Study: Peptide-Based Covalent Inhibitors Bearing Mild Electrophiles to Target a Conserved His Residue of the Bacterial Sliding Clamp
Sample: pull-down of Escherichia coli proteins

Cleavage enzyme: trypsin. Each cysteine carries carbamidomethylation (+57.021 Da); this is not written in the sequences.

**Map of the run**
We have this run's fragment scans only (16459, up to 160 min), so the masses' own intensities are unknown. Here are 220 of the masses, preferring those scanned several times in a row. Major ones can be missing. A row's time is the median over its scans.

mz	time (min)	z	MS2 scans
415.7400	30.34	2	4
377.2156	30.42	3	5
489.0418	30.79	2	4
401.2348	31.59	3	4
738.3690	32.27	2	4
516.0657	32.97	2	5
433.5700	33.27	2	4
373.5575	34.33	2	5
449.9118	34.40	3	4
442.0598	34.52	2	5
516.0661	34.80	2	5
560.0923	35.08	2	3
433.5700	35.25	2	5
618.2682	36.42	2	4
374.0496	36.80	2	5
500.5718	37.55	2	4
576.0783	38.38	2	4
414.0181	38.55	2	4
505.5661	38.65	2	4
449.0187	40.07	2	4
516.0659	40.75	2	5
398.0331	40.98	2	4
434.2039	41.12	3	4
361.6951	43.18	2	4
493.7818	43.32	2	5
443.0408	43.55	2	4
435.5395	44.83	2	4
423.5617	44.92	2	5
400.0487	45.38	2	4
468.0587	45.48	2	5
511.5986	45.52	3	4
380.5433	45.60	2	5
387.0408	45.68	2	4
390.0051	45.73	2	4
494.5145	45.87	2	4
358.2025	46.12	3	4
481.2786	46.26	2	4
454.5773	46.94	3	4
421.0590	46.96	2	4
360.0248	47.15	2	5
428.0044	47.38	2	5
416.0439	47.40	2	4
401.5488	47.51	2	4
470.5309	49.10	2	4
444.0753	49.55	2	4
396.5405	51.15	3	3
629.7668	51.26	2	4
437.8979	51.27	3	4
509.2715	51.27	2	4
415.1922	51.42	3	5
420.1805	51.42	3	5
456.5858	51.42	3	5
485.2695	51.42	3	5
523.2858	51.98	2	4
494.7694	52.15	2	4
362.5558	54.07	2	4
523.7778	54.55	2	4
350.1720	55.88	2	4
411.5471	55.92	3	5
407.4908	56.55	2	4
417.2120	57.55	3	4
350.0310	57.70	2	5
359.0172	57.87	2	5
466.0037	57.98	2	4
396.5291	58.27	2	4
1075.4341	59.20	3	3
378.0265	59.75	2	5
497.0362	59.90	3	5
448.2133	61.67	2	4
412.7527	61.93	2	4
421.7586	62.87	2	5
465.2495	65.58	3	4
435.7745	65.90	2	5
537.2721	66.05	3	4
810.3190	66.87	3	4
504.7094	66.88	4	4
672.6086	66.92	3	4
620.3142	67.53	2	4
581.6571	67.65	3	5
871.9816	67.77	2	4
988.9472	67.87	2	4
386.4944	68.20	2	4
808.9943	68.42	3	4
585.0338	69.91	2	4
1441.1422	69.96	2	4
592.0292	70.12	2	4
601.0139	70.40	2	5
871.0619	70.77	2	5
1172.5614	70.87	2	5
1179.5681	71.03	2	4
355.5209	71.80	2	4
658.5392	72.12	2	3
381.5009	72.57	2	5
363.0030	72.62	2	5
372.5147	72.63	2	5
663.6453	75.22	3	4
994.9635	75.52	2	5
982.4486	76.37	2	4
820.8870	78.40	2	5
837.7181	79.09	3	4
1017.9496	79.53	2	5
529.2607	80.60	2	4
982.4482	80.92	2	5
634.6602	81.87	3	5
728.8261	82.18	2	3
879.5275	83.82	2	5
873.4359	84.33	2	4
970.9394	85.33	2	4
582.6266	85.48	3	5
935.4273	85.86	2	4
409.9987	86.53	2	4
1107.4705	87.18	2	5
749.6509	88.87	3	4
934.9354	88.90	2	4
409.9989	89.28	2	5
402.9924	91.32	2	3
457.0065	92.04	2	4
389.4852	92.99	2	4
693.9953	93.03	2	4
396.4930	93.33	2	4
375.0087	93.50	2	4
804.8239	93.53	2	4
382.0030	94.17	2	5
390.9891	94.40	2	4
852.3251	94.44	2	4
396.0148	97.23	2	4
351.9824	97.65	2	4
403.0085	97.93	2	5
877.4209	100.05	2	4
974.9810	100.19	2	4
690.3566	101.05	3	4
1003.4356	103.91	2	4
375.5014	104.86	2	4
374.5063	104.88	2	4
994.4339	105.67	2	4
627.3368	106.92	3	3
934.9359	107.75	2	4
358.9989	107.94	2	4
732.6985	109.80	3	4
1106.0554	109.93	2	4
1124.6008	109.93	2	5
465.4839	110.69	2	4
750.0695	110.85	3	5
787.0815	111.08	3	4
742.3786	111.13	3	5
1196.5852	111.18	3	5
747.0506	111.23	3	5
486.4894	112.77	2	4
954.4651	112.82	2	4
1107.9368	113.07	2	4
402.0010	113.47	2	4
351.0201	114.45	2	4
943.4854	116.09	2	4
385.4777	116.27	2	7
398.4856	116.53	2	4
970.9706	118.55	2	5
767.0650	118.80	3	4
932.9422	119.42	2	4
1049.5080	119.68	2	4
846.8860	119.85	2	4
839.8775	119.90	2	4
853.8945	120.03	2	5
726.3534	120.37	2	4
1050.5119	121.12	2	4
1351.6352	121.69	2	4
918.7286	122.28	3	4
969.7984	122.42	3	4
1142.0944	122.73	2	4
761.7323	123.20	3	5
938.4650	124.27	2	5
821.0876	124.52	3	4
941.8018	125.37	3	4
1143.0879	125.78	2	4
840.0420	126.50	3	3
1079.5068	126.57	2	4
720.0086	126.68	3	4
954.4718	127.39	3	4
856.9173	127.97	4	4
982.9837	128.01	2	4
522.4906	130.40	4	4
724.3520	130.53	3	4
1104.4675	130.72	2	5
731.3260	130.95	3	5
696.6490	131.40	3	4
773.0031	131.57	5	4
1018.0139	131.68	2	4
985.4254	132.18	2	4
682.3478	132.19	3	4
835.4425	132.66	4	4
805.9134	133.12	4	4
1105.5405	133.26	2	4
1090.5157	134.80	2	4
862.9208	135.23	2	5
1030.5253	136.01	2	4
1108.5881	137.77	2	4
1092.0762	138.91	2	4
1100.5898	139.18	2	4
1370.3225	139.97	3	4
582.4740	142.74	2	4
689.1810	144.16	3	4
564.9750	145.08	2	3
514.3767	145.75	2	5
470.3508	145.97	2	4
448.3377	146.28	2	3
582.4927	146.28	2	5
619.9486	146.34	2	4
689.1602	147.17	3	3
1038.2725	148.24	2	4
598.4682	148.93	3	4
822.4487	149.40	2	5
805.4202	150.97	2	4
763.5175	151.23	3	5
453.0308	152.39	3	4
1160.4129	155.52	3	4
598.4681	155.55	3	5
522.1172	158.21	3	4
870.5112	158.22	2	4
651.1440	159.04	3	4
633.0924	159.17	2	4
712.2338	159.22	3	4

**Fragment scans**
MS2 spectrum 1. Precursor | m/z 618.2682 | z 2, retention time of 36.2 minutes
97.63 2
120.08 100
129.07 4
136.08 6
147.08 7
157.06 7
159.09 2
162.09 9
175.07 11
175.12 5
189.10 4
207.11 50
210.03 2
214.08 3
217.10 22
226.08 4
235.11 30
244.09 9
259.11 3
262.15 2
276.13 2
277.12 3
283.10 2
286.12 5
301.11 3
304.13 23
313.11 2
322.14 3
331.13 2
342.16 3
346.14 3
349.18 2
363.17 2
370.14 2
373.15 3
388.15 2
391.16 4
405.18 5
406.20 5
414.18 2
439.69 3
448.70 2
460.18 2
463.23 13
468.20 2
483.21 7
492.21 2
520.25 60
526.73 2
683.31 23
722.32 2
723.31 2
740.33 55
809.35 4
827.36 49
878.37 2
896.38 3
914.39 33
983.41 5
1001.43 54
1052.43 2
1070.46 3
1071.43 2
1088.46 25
Fragment ions: 120.08 (imm F) | 520.25 (y6) | 740.33 (y8) | 1001.43 (y11) | 207.11 (a2) | 827.36 (y9) | 914.39 (y10) | 235.11 (b2) | 1088.46 (y12) | 304.13 (b3-H2O) | 683.31 (y7) | 217.10 (b2-H2O) | 463.23 (y5) | 175.07 (int. SS) | 157.06 (int. SS-H2O) | 147.08 (int. SS-CO) | 136.08 (imm Y) | 983.41 (y11-H2O) | 405.18 (y9-H2O++) | 175.12 (y1) | 406.20 (y4) | 391.16 (b4-H2O) | 809.35 (y9-H2O) | 896.38 (y10-H2O) | 342.16 (y7++) | 322.14 (b3) | 492.21 (y11-H2O++) | 262.15 (y2) | 448.70 (y10-H2O++) | 349.18 (y3) | 722.32 (y8-H2O) | 1071.43 (y12-NH3) | 723.31 (y8-NH3) | 414.18 (y9++)
Top candidate: FSSSSGYGGGSSR (confidence 0.99)
From: Keratin, type I cytoskeletal 9 (KRT9, P35527, Homo sapiens) (or a close relative), a common contaminant

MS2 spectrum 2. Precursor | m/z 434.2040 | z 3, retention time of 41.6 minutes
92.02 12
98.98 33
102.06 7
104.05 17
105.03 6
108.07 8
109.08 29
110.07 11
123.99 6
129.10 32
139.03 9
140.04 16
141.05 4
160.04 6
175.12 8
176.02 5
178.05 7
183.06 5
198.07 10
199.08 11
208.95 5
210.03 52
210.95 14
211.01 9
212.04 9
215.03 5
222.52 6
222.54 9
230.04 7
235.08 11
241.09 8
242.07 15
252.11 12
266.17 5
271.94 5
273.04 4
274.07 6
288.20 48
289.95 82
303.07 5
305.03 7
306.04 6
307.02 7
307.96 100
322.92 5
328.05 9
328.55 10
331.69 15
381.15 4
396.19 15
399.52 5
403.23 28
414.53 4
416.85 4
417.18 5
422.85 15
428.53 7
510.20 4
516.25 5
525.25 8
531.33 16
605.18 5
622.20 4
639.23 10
Fragment ions: 288.20 (y2) | 403.23 (y3) | 104.05 (imm M) | 531.33 (y4) | 396.19 (y9+++) | 331.69 (y5++) | 252.11 (b2) | 235.08 (b2-NH3) | 110.07 (imm H) | 639.23 (b5) | 175.12 (y1) | 525.25 (y8++) | 102.06 (imm E) | 428.53 (prec-NH3+++) | 266.17 (y4++) | 516.25 (y8-H2O++) | 381.15 (b3) | 510.20 (b4) | 622.20 (b5-NH3)
Top candidate: NHEEEMKDLR (confidence 0.99)
From: Keratin, type I cytoskeletal 10 (KRT10, P13645, Homo sapiens) (or a close relative), a common contaminant

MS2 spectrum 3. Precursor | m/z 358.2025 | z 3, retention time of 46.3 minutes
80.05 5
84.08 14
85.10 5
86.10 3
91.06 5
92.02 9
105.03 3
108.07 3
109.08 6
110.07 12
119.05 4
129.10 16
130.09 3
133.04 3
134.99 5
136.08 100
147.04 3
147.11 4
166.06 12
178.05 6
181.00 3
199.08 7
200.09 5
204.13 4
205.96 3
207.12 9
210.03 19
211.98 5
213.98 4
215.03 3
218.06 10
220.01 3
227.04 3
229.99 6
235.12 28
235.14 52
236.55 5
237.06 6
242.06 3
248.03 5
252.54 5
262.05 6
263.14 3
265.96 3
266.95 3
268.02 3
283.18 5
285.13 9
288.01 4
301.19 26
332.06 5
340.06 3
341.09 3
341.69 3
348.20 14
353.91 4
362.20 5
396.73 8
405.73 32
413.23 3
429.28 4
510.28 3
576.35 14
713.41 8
Fragment ions: 136.08 (imm Y) | 235.14 (a2) | 405.73 (y7++) | 235.12 (int. PH) | 301.19 (y3) | 129.10 (y1-H2O) | 576.35 (y5) | 84.08 (imm K-NH3) | 110.07 (imm H) | 207.12 (int. PH-CO) | 285.13 (int. HF) | 713.41 (y6) | 283.18 (y3-H2O) | 204.13 (y2) | 147.11 (y1) | 429.28 (y4) | 263.14 (b2) | 510.28 (int. PHFK) | 413.23 (int. HFK) | 130.09 (y1-NH3)
Top candidate: YVPHFKPGK (confidence 0.99)
From: Integration host factor subunit beta (ihfB, P0A6Y3)

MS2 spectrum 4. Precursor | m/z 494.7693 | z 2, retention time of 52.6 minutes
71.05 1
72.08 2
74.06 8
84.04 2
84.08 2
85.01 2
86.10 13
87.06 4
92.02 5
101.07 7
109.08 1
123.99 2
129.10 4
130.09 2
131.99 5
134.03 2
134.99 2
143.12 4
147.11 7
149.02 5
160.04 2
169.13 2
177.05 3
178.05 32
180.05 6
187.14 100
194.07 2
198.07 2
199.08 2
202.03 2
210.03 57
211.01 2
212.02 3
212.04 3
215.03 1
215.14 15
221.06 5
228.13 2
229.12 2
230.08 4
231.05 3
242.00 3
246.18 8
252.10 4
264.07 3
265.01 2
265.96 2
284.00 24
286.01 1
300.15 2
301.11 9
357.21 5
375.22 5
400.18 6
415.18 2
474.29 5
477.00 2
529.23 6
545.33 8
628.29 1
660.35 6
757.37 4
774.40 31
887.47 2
Fragment ions: 187.14 (a2) | 774.40 (y7) | 215.14 (b2) | 86.10 (imm L/I) | 301.11 (int. NDA) | 246.18 (y2) | 545.33 (y5) | 74.06 (a1) | 147.11 (y1) | 400.18 (int. NDAV) | 660.35 (y6) | 375.22 (y3) | 357.21 (y3-H2O) | 474.29 (y4) | 230.08 (int. ND) | 87.06 (imm N) | 757.37 (y7-NH3) | 129.10 (y1-H2O) | 130.09 (y1-NH3) | 72.08 (imm V) | 84.04 (imm E-H2O) | 84.08 (imm K-NH3) | 300.15 (int. AVE) | 228.13 (int. LN) | 415.18 (int. DAVE) | 229.12 (int. VE)
Top candidate: TLNDAVEVK (confidence 0.99)
From: Large ribosomal subunit protein uL6 (rplF, P0AG57)

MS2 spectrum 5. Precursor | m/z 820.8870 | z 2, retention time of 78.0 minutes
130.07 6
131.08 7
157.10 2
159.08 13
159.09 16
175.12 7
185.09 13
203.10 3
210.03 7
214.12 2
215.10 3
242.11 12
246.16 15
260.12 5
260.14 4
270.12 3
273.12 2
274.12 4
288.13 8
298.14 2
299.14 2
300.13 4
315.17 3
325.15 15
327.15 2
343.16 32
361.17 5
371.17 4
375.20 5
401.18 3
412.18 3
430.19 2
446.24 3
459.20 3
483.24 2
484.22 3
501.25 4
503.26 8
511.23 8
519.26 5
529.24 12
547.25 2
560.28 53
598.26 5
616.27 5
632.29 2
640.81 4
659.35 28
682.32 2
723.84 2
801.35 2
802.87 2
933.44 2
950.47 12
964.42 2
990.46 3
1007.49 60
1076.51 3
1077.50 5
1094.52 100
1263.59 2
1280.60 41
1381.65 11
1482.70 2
Fragment ions: 1094.52 (y11) | 1007.49 (y10) | 560.28 (y6) | 1280.60 (y12) | 343.16 (b4-H2O) | 659.35 (y7) | 159.09 (imm W) | 246.16 (y2) | 159.08 (b2) | 185.09 (int. TT-H2O) | 242.11 (b3-H2O) | 950.47 (y9) | 529.24 (b5-H2O) | 1381.65 (y13) | 288.13 (int. TW) | 503.26 (y5) | 131.08 (a2) | 175.12 (y1) | 1077.50 (y11-NH3) | 260.12 (b3) | 519.26 (a5) | 375.20 (y3) | 361.17 (b4) | 616.27 (b6-H2O) | 640.81 (y12++) | 274.12 (int. WS) | 260.14 (int. TW-CO) | 1076.51 (y11-H2O) | 446.24 (y4) | 203.10 (int. TT) | 459.20 (int. WSGQ) | 270.12 (int. TW-H2O) | 990.46 (y10-NH3) | 273.12 (int. SGQ) | 801.35 (b8-H2O) | 933.44 (y9-NH3) | 157.10 (int. VG) | 1482.70 (y14) | 964.42 (b9-H2O) | 547.25 (b5) | 682.32 (y13-H2O++) | 632.29 (y12-NH3++) | 214.12 (int. VGG)
Top candidate: SATTWSGQYVGGAEAR (confidence 0.99)
From: Streptavidin (P22629, Streptomyces avidinii), a common contaminant

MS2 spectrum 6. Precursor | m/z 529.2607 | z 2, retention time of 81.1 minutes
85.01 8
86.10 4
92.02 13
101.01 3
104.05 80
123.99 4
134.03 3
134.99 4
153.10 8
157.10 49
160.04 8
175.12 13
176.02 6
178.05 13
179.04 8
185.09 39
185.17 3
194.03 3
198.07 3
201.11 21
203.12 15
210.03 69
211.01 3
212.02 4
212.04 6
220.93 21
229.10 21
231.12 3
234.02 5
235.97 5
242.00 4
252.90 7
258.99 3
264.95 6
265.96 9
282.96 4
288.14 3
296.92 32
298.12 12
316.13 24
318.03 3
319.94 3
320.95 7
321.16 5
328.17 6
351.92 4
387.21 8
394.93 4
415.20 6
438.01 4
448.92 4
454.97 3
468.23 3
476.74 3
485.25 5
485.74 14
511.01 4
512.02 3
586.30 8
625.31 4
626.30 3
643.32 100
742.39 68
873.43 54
Fragment ions: 643.32 (y5) | 104.05 (imm M) | 742.39 (y6) | 873.43 (y7) | 157.10 (a2) | 185.09 (b2) | 316.13 (b3) | 229.10 (int. PM) | 201.11 (int. PM-CO) | 203.12 (int. MV-CO) | 485.74 (y8++) | 175.12 (y1) | 298.12 (b3-H2O) | 586.30 (y4) | 387.21 (a4) | 415.20 (b4) | 328.17 (int. PMV) | 485.25 (y3) | 321.16 (y2-NH3) | 625.31 (y5-H2O) | 288.14 (a3) | 231.12 (int. MV) | 468.23 (y3-NH3) | 476.74 (y8-H2O++)
Top candidate: SPMVGTFYR (confidence 0.99)
From: Biotin carboxyl carrier protein of acetyl-CoA carboxylase (accB, P0ABE0)

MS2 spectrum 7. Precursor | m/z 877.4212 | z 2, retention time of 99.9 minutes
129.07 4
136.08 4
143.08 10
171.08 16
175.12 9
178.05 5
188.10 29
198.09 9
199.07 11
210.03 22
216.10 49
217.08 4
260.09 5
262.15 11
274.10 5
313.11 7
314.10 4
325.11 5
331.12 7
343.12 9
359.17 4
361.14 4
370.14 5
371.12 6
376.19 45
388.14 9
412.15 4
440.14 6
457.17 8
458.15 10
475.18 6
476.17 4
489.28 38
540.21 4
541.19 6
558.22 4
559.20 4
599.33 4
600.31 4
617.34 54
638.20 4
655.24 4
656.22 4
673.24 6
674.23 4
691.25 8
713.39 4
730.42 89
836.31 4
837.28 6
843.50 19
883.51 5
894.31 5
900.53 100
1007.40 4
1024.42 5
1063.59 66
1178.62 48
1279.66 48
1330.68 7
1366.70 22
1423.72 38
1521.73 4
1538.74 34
Fragment ions: 900.53 (y8) | 730.42 (y6) | 1063.59 (y9) | 617.34 (y5) | 216.10 (b2) | 1279.66 (y11) | 1178.62 (y10) | 376.19 (y3) | 489.28 (y4) | 1423.72 (y13) | 1538.74 (y14) | 188.10 (a2) | 1366.70 (y12) | 843.50 (y7) | 199.07 (b2-NH3) | 262.15 (y2) | 458.15 (b5-NH3) | 175.12 (y1) | 198.09 (b2-H2O) | 388.14 (b4) | 457.17 (b5-H2O) | 691.25 (b7) | 331.12 (b3) | 313.11 (b3-H2O) | 475.18 (b5) | 371.12 (b4-NH3) | 837.28 (b8-NH3) | 673.24 (b7-H2O) | 274.10 (int. TDG) | 370.14 (b4-H2O) | 894.31 (b9-NH3) | 260.09 (int. DGS) | 1024.42 (b10) | 359.17 (y3-NH3) | 558.22 (b6-H2O) | 600.31 (y5-NH3) | 713.39 (y6-NH3) | 1007.40 (b10-NH3) | 217.08 (int. TD) | 314.10 (b3-NH3) | 361.14 (int. TDGS) | 559.20 (b6-NH3) | 599.33 (y5-H2O) | 836.31 (b8-H2O) | 674.23 (b7-NH3) | 136.08 (imm Y)
Top candidate: NTDGSTDYGILQINSR (confidence 0.99)
From: Lysozyme C (LYZ, P00698, Gallus gallus), a common contaminant

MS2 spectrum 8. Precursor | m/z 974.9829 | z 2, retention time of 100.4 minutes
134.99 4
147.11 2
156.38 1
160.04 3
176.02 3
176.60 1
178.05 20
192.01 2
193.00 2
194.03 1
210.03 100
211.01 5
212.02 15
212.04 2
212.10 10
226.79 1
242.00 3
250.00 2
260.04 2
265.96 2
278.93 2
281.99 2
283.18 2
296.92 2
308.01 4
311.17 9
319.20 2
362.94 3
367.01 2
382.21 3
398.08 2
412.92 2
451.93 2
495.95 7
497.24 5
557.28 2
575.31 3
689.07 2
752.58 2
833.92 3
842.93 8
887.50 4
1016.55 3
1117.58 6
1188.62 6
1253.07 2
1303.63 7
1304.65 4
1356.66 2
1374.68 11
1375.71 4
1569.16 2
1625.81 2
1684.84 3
Fragment ions: 1374.68 (y13) | 842.93 (y16++) | 1303.63 (y12) | 1188.62 (y11) | 1117.58 (y10) | 887.50 (y8) | 1016.55 (y9) | 575.31 (y5) | 833.92 (y16-H2O++) | 1684.84 (y16) | 1356.66 (b13-H2O) | 319.20 (y3) | 147.11 (y1)
Top candidate: YTPNVADATEAQIQQATK (confidence 0.99)
From: Cytochrome bd-I ubiquinol oxidase subunit 1 (cydA, P0ABJ9)

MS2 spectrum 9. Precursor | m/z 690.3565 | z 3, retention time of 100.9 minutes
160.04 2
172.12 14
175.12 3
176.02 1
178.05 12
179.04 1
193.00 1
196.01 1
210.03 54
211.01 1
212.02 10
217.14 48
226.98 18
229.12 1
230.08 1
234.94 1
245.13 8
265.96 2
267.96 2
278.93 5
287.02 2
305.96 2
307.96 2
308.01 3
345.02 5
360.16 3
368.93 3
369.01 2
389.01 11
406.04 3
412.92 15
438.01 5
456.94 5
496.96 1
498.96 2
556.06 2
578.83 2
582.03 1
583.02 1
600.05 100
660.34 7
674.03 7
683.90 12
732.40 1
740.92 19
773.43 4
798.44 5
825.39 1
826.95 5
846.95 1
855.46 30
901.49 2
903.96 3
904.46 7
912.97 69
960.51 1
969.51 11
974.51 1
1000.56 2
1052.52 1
Fragment ions: 912.97 (y17++) | 217.14 (a2) | 855.46 (y16++) | 740.92 (y13++) | 683.90 (y12++) | 969.51 (y18++) | 245.13 (b2) | 660.34 (y6) | 904.46 (y17-NH3++) | 826.95 (y15++) | 798.44 (y14++) | 773.43 (y7) | 360.16 (b3) | 903.96 (y17-H2O++) | 175.12 (y1) | 901.49 (y8) | 1000.56 (y9) | 578.83 (y10++) | 732.40 (y13-NH3++) | 846.95 (y16-NH3++) | 960.51 (y18-H2O++) | 230.08 (int. DN) | 229.12 (int. LD)
Top candidate: MLDGGDNPLRVQIGSNNIR (confidence 0.99)
From: Beta sliding clamp (dnaN, P0A990)

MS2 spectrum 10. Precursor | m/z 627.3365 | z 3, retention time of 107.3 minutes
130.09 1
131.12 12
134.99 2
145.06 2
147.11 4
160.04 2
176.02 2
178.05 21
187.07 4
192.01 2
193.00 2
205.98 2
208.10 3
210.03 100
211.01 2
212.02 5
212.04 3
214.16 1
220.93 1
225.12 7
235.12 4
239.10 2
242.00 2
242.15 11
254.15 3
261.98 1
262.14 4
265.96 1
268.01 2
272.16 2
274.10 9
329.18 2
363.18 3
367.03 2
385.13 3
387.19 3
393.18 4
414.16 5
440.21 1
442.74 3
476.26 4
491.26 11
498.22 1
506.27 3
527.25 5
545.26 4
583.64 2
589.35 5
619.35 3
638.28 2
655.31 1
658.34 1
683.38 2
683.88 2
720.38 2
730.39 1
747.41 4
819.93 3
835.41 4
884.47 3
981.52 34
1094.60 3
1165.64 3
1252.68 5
Fragment ions: 981.52 (y8) | 242.15 (b2) | 491.26 (y8++) | 274.10 (int. SGE) | 225.12 (b2-NH3) | 1252.68 (y11) | 589.35 (int. PHQLI) | 747.41 (y6) | 393.18 (y3) | 262.14 (y2) | 147.11 (y1) | 476.26 (int. IPHQ) | 1094.60 (y9) | 884.47 (y7) | 1165.64 (y10) | 363.18 (int. PHQ) | 387.19 (int. SGEL) | 506.27 (y4) | 442.74 (y7++) | 254.15 (int. LSA-H2O) | 819.93 (y15++) | 619.35 (y5) | 720.38 (int. PHQLIM) | 329.18 (b3) | 272.16 (int. LSA) | 683.88 (y12++ isotope) | 683.38 (y12++) | 730.39 (y6-NH3) | 214.16 (a2) | 498.22 (b5-NH3) | 130.09 (y1-NH3)
Top candidate: IQSGELSAIPHQLIMDK (confidence 0.99)
From: D-tagatose-1,6-bisphosphate aldolase subunit GatZ (gatZ, P0C8J8)

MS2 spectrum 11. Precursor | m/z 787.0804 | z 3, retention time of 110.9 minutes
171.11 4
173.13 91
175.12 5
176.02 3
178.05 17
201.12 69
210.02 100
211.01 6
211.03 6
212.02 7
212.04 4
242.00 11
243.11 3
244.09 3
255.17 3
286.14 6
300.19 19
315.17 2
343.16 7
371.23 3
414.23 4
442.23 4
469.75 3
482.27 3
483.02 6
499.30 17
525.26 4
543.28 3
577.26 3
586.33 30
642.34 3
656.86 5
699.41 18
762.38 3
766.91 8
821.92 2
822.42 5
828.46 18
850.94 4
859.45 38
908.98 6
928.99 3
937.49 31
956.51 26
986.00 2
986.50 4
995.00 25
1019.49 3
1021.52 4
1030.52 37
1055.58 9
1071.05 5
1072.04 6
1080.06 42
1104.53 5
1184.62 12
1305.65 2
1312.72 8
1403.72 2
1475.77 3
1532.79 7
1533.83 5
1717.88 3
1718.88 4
Fragment ions: 173.13 (a2) | 201.12 (b2) | 1080.06 (y20++) | 859.45 (y15++) | 1030.52 (y19++) | 937.49 (y17++) | 586.33 (y5) | 956.51 (y8) | 995.00 (y18++) | 300.19 (b3) | 828.46 (y7) | 699.41 (y6) | 499.30 (y4) | 1184.62 (y10) | 1055.58 (y9) | 1312.72 (y11) | 766.91 (y13++) | 343.16 (int. VADG) | 1532.79 (y13) | 286.14 (int. VAD) | 908.98 (y16++) | 1071.05 (y20-H2O++) | 656.86 (y11++) | 175.12 (y1) | 822.42 (y14-NH3++) | 525.26 (b6-H2O) | 1021.52 (y19-H2O++) | 171.11 (int. VA) | 1718.88 (y15 isotope) | 850.94 (y15-NH3++) | 986.50 (y18-NH3++) | 543.28 (b6) | 482.27 (y4-NH3) | 1475.77 (y12) | 469.75 (y8-H2O++) | 371.23 (b4) | 244.09 (int. ADG) | 642.34 (b7) | 928.99 (y17-NH3++) | 243.11 (int. GQG) | 1717.88 (y15) | 986.00 (y18-H2O++) | 1403.72 (b14)
Top candidate: TVVADGVGQGYKEVQEISPNLR (confidence 0.99)
From: UPF0325 protein YaeH (yaeH, P62769)

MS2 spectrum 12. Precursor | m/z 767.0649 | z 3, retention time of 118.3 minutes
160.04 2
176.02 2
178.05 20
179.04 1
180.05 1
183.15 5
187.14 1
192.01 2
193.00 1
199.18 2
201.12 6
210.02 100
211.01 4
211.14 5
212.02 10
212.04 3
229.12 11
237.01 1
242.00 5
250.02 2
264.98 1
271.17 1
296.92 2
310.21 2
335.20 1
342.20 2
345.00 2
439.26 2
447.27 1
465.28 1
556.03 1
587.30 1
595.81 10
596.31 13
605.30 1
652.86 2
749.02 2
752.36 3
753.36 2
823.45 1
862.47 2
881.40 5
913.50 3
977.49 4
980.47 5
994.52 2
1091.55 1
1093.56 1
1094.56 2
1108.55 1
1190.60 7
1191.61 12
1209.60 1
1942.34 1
Fragment ions: 596.31 (y10++) | 1191.61 (y10) | 977.49 (y8) | 913.50 (y8-CH4SO) | 199.18 (a2) | 310.21 (b3-H2O) | 862.47 (y7) | 994.52 (b9) | 1093.56 (y19++) | 1108.55 (b10) | 1209.60 (b11) | 587.30 (y10-H2O++) | 187.14 (y3++) | 465.28 (b4) | 605.30 (b11++) | 447.27 (b4-H2O) | 823.45 (b7)
Top candidate: IITHPNFNGNTLDNDIM[Oxidation]LIK (confidence 0.90)
From: Trypsin (P00761, Sus scrofa), a common contaminant

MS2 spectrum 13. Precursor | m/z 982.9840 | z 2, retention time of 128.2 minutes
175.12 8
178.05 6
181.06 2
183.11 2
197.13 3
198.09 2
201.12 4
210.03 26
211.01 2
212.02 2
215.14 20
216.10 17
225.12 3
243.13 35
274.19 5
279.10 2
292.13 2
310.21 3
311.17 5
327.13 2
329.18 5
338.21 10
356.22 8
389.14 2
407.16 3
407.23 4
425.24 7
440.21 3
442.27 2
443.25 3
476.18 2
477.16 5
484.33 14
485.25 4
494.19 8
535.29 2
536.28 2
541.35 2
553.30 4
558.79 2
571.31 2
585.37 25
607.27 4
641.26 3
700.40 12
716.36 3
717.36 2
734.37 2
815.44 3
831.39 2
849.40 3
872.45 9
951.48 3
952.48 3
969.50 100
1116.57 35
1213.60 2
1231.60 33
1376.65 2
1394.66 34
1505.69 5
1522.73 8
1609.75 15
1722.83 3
Fragment ions: 969.50 (y9) | 243.13 (b2) | 1116.57 (y10) | 1394.66 (y12) | 1231.60 (y11) | 585.37 (y5) | 215.14 (a2) | 216.10 (int. SQ) | 1609.75 (y14) | 484.33 (y4) | 700.40 (y6) | 338.21 (b3-H2O) | 872.45 (y8) | 356.22 (b3) | 175.12 (y1) | 494.19 (int. SQYD) | 1522.73 (y13) | 425.24 (b4-H2O) | 1505.69 (y13-NH3) | 329.18 (int. LSQ) | 311.17 (int. LSQ-H2O) | 274.19 (y2) | 553.30 (b5-H2O) | 201.12 (int. LS) | 485.25 (y9++) | 443.25 (b4) | 407.16 (int. QYD) | 952.48 (y9-NH3) | 716.36 (b6-H2O) | 225.12 (b2-H2O) | 310.21 (int. PIV) | 849.40 (b7) | 1722.83 (y15) | 734.37 (b6) | 571.31 (b5) | 442.27 (int. LLSQ) | 198.09 (int. SQ-H2O) | 558.79 (y10++) | 1376.65 (y12-H2O) | 292.13 (int. QY) | 1213.60 (y11-H2O) | 183.11 (int. LS-H2O) | 279.10 (int. YD) | 831.39 (b7-H2O)
Top candidate: ELLSQYDFPGDDTPIVR (confidence 0.99)
From: Elongation factor Tu (tufA, P0A6N3)

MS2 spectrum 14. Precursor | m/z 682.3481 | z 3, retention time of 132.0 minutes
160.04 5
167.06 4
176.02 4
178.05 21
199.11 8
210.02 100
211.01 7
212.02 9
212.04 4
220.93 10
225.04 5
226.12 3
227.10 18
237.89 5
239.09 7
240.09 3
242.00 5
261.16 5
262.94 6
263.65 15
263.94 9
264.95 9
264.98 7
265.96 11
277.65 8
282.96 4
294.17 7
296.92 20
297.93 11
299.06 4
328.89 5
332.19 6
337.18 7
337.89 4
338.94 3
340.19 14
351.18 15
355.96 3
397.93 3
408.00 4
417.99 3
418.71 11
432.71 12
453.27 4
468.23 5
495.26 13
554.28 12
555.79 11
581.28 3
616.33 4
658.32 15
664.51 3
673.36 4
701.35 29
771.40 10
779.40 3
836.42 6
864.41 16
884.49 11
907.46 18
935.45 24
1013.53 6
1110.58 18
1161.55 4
Fragment ions: 701.35 (b5) | 935.45 (b7) | 1110.58 (y9) | 907.46 (a7) | 864.41 (b6) | 658.32 (y5) | 351.18 (b5++) | 340.19 (int. PEL) | 495.26 (y4) | 554.28 (b4) | 432.71 (b6++) | 884.49 (y7) | 555.79 (y9++) | 771.40 (y6) | 277.65 (b4++) | 294.17 (b2) | 836.42 (a6) | 1013.53 (y8) | 332.19 (y3) | 261.16 (y2) | 468.23 (b7++) | 453.27 (int. PELL) | 673.36 (a5) | 616.33 (int. PELLY) | 1161.55 (b9) | 581.28 (b9++) | 779.40 (int. PELLYY)
Top candidate: RHPYFYAPELLYYANK (confidence 0.99)
From: Albumin (ALB, P02769, Bos taurus), a common contaminant

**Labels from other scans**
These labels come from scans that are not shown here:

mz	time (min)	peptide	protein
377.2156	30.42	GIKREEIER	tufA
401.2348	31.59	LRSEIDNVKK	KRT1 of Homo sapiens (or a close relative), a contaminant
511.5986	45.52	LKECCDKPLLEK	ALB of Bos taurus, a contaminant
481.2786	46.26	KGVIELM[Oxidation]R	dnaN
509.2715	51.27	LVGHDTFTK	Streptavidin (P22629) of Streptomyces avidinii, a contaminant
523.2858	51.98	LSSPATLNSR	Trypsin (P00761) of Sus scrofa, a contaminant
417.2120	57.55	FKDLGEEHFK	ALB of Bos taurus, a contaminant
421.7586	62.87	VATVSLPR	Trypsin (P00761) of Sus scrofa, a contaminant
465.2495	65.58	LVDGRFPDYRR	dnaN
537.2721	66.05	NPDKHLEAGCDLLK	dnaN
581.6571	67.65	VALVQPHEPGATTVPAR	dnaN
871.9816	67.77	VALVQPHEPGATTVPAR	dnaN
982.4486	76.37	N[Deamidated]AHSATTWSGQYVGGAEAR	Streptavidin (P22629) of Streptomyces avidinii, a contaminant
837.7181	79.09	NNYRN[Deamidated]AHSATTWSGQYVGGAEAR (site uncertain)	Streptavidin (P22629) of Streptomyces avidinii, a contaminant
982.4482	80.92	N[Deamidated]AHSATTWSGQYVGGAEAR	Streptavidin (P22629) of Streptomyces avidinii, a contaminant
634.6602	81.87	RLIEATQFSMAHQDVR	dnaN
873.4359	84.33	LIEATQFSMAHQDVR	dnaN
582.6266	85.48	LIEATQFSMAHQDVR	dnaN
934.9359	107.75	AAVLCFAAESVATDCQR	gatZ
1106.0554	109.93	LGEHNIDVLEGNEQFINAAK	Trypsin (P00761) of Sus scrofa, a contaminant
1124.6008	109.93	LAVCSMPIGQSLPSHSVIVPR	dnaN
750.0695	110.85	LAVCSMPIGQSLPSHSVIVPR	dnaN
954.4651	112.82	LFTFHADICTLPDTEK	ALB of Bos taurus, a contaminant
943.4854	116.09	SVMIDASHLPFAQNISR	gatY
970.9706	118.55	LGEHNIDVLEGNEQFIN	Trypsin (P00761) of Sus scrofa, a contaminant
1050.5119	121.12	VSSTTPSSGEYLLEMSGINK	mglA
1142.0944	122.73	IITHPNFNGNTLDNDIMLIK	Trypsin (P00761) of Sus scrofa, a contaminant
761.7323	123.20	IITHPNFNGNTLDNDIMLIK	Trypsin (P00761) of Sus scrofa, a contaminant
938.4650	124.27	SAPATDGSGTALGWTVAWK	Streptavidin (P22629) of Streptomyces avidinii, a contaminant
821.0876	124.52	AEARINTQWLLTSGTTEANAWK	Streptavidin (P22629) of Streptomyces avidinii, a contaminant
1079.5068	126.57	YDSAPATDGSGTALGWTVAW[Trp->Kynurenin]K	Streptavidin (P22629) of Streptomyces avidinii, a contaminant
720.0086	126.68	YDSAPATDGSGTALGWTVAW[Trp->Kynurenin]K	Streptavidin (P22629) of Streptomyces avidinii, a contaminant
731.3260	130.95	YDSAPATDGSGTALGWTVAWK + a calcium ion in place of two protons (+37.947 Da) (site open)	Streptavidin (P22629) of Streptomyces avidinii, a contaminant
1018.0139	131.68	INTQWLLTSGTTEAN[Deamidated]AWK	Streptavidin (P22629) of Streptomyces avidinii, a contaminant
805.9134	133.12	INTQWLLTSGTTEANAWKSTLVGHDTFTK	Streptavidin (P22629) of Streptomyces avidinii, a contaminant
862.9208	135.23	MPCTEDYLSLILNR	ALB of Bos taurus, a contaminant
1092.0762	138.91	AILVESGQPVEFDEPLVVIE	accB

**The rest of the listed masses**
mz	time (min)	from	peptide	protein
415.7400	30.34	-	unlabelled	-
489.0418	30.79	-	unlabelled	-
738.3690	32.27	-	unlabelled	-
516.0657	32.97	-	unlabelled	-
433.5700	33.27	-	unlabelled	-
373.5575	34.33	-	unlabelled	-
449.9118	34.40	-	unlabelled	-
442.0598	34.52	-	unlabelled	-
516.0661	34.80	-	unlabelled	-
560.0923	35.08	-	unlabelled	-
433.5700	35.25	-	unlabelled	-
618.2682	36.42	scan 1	FSSSSGYGGGSSR	KRT9 of Homo sapiens (or a close relative), a contaminant
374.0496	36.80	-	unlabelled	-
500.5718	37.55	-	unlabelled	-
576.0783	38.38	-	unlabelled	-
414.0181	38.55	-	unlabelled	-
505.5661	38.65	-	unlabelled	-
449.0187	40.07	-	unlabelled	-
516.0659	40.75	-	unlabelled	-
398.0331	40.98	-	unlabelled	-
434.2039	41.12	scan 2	NHEEEMKDLR	KRT10 of Homo sapiens (or a close relative), a contaminant
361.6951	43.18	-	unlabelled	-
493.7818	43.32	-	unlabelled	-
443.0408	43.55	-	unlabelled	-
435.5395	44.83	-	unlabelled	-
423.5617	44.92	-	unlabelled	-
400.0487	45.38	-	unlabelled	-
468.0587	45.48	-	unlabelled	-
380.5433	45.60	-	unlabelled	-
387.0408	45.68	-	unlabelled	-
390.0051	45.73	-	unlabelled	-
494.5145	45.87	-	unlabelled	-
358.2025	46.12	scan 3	YVPHFKPGK	ihfB
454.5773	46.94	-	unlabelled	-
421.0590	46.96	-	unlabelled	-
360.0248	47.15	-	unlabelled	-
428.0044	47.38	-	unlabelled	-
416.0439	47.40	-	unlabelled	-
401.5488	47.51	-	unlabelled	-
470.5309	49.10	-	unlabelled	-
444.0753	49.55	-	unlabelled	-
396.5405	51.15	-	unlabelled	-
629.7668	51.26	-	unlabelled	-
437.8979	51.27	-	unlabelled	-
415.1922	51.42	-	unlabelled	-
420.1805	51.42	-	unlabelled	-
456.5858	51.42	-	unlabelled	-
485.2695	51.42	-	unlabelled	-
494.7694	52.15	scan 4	TLNDAVEVK	rplF
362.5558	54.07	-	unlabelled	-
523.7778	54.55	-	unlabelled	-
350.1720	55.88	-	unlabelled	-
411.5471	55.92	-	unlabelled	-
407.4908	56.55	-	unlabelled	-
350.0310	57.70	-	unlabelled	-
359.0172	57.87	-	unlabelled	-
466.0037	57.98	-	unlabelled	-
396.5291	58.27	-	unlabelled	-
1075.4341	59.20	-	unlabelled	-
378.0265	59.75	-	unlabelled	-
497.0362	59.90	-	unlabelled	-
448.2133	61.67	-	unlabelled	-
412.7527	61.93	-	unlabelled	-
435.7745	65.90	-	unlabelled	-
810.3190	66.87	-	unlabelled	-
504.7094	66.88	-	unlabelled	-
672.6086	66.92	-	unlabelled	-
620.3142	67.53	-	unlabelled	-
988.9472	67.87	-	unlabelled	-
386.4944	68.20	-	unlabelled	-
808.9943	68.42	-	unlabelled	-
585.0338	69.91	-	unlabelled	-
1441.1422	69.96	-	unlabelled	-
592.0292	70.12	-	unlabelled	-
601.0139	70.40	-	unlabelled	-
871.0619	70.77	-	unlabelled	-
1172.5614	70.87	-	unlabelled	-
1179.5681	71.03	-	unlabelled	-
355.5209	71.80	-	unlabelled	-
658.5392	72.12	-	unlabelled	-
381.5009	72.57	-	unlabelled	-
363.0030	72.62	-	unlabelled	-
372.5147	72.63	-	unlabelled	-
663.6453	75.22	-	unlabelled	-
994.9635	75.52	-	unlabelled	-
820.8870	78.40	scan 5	SATTWSGQYVGGAEAR	Streptavidin (P22629) of Streptomyces avidinii, a contaminant
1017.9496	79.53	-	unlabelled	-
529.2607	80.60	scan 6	SPMVGTFYR	accB
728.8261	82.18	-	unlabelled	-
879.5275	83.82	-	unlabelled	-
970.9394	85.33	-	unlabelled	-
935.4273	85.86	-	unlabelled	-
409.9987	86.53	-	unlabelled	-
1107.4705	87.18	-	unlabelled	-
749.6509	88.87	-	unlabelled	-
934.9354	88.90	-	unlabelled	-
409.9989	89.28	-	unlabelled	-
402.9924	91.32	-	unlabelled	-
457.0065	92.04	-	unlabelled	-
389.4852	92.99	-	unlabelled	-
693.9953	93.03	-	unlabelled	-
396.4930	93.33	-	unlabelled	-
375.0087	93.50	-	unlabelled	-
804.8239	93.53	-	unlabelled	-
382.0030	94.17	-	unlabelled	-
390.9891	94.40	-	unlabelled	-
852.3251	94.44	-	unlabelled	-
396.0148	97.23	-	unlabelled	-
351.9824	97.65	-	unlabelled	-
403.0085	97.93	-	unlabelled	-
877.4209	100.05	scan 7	NTDGSTDYGILQINSR	LYZ of Gallus gallus, a contaminant
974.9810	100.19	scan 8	YTPNVADATEAQIQQATK	cydA
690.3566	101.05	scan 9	MLDGGDNPLRVQIGSNNIR	dnaN
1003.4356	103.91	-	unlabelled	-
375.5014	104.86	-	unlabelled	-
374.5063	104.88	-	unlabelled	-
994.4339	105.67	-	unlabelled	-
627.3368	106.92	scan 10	IQSGELSAIPHQLIMDK	gatZ
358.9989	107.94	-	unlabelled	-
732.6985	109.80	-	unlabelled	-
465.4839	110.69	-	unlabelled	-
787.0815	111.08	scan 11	TVVADGVGQGYKEVQEISPNLR	yaeH
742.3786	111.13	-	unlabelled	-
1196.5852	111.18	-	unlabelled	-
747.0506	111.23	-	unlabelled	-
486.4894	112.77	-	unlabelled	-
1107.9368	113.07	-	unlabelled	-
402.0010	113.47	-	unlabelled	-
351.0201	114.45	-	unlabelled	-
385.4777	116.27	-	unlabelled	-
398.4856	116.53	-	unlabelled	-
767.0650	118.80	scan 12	IITHPNFNGNTLDNDIM[Oxidation]LIK	Trypsin (P00761) of Sus scrofa, a contaminant
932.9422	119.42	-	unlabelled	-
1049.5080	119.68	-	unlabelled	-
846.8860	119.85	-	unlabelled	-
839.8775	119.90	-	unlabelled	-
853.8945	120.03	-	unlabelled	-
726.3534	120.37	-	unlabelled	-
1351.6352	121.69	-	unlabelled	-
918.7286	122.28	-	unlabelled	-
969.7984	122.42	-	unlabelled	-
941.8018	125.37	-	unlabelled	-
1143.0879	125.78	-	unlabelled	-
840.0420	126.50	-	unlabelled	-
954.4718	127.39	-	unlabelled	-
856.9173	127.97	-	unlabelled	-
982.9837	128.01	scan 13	ELLSQYDFPGDDTPIVR	tufA
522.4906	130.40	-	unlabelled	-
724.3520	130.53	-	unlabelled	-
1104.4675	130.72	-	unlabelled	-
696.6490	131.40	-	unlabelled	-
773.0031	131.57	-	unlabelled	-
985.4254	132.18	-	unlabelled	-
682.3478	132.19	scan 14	RHPYFYAPELLYYANK	ALB of Bos taurus, a contaminant
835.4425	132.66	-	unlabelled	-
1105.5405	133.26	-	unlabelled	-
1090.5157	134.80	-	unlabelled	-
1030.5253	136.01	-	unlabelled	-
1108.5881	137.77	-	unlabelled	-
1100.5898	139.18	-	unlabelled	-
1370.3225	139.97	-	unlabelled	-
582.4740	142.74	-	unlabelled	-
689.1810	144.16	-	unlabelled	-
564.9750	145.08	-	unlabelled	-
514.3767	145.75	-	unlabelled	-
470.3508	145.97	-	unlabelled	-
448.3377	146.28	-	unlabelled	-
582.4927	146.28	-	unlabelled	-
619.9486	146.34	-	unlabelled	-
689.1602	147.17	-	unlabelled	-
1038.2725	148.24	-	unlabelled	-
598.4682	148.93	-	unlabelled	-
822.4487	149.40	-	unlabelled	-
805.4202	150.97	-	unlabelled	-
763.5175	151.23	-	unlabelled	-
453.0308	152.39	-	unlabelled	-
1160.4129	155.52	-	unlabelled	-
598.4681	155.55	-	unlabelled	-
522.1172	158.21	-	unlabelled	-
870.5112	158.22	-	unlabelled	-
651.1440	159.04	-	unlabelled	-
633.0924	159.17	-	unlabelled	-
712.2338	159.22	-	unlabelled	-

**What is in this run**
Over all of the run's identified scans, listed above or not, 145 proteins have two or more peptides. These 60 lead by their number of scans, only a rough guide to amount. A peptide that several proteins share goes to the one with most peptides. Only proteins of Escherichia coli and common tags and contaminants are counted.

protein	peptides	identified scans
Streptavidin (P22629, Streptomyces avidinii), a common contaminant	46	724
Beta sliding clamp (dnaN, P0A990)	27	192
Albumin (ALB, P02769, Bos taurus), a common contaminant	52	157
Trypsin (P00761, Sus scrofa), a common contaminant	14	107
D-tagatose-1,6-bisphosphate aldolase subunit GatZ (gatZ, P0C8J8)	15	50
Elongation factor Tu (tufA, P0A6N3)	19	41
Chaperonin GroEL (groEL, P0A6F7)	19	35
Keratin, type II cytoskeletal 1 (KRT1, P04264, Homo sapiens), a common contaminant	19	32
Lysozyme C (LYZ, P00698, Gallus gallus), a common contaminant	10	31
Keratin, type I cytoskeletal 10 (KRT10, P13645, Homo sapiens), a common contaminant	18	28
D-tagatose-1,6-bisphosphate aldolase subunit GatY (gatY, Q8X4R2)	10	27
Large ribosomal subunit protein uL6 (rplF, P0AG57)	11	25
Transthyretin (TTR, O46375, Bos taurus), a common contaminant	11	24
Biotin carboxyl carrier protein of acetyl-CoA carboxylase (accB, P0ABE0)	8	21
Keratin, type I cytoskeletal 9 (KRT9, P35527, Homo sapiens), a common contaminant	11	20
Bifunctional aldehyde-alcohol dehydrogenase AdhE (adhE, P0A9Q8)	15	19
UPF0325 protein YaeH (yaeH, P62769)	10	18
Small ribosomal subunit protein uS5 (rpsE, P0A7W3)	6	18
Pyruvate dehydrogenase E1 component (aceE, P0AFG9)	12	14
Septum site-determining protein MinD (minD, P0AEZ5)	10	14
Periplasmic serine endoprotease DegP (degP, P0C0V1)	10	14
DNA-directed RNA polymerase subunit beta (rpoB, P0A8V4)	10	13
Outer membrane protein A (ompA, P0A911)	9	13
Large ribosomal subunit protein uL1 (rplA, P0A7L2)	8	13
Protein RecA (recA, P0A7G8)	7	13
Adenosine deaminase (add, P22333)	7	13
ATP synthase subunit beta (atpD, P0ABB6)	8	12
Cyclopropane-fatty-acyl-phospholipid synthase (cfa, P0A9H7)	8	12
Dihydrolipoyllysine-residue acetyltransferase component of pyruvate dehydrogenase complex (aceF, P06959)	9	11
Cell division protein FtsZ (ftsZ, P0A9A8)	8	11
Cell shape-determining protein MreB (mreB, P0A9X4)	8	11
Galactose/methyl galactoside import ATP-binding protein MglA (mglA, Q8X5D9)	9	10
Phosphoenolpyruvate synthase (ppsA, P23538)	8	10
Small ribosomal subunit protein uS3 (rpsC, P0A7V5)	7	10
Dihydrolipoyl dehydrogenase (lpdA, P0A9P2)	6	10
Small ribosomal subunit protein uS10 (rpsJ, P0A7R7)	5	10
L-threonine dehydratase catabolic TdcB (tdcB, P0AGF8)	7	9
Putative acyl-CoA dehydrogenase AidB (aidB, P33224)	7	9
Maltodextrin phosphorylase (malP, P00490)	7	9
L-serine dehydratase TdcG (tdcG, P42630)	6	9
Integration host factor subunit beta (ihfB, P0A6Y3)	3	9
Keratin, type II cytoskeletal 2 epidermal (KRT2, P35908, Homo sapiens), a common contaminant	8	8
4-hydroxy-3-methylbut-2-en-1-yl diphosphate synthase (flavodoxin) (ispG, P62622)	7	8
Glycine--tRNA ligase beta subunit (glyS, P00961)	7	8
DNA gyrase subunit B (gyrB, P0AES7)	6	8
Ribose import ATP-binding protein RbsA 1 (rbsA1, Q8XAW7) (or a close relative)	6	8
Major outer membrane lipoprotein Lpp (lpp, P69778)	4	8
Outer membrane porin C (ompC, P06996)	7	7
Large ribosomal subunit protein uL2 (rplB, P60424)	5	7
Transcriptional regulatory protein RcsB (rcsB, P69409)	4	7
ATP synthase subunit alpha (atpA, P0ABB2)	6	6
Alpha-2-macroglobulin (A2M, Q7SIH1, Bos taurus), a common contaminant	6	6
ATP-dependent Clp protease ATP-binding subunit ClpX (clpX, P0A6H3)	5	6
Succinate dehydrogenase flavoprotein subunit (sdhA, P0AC43)	5	6
Glutamate decarboxylase beta (gadB, P69911)	5	6
Small ribosomal subunit protein uS4 (rpsD, P0A7W0)	3	6
Glycine--tRNA ligase alpha subunit (glyQ, P00960)	3	6
PTS system galactitol-specific EIIB component (gatB, P37188)	2	6
Aconitate hydratase B (acnB, P36683)	5	5
Chaperone protein HscA (hscA, P0A6Z2)	4	5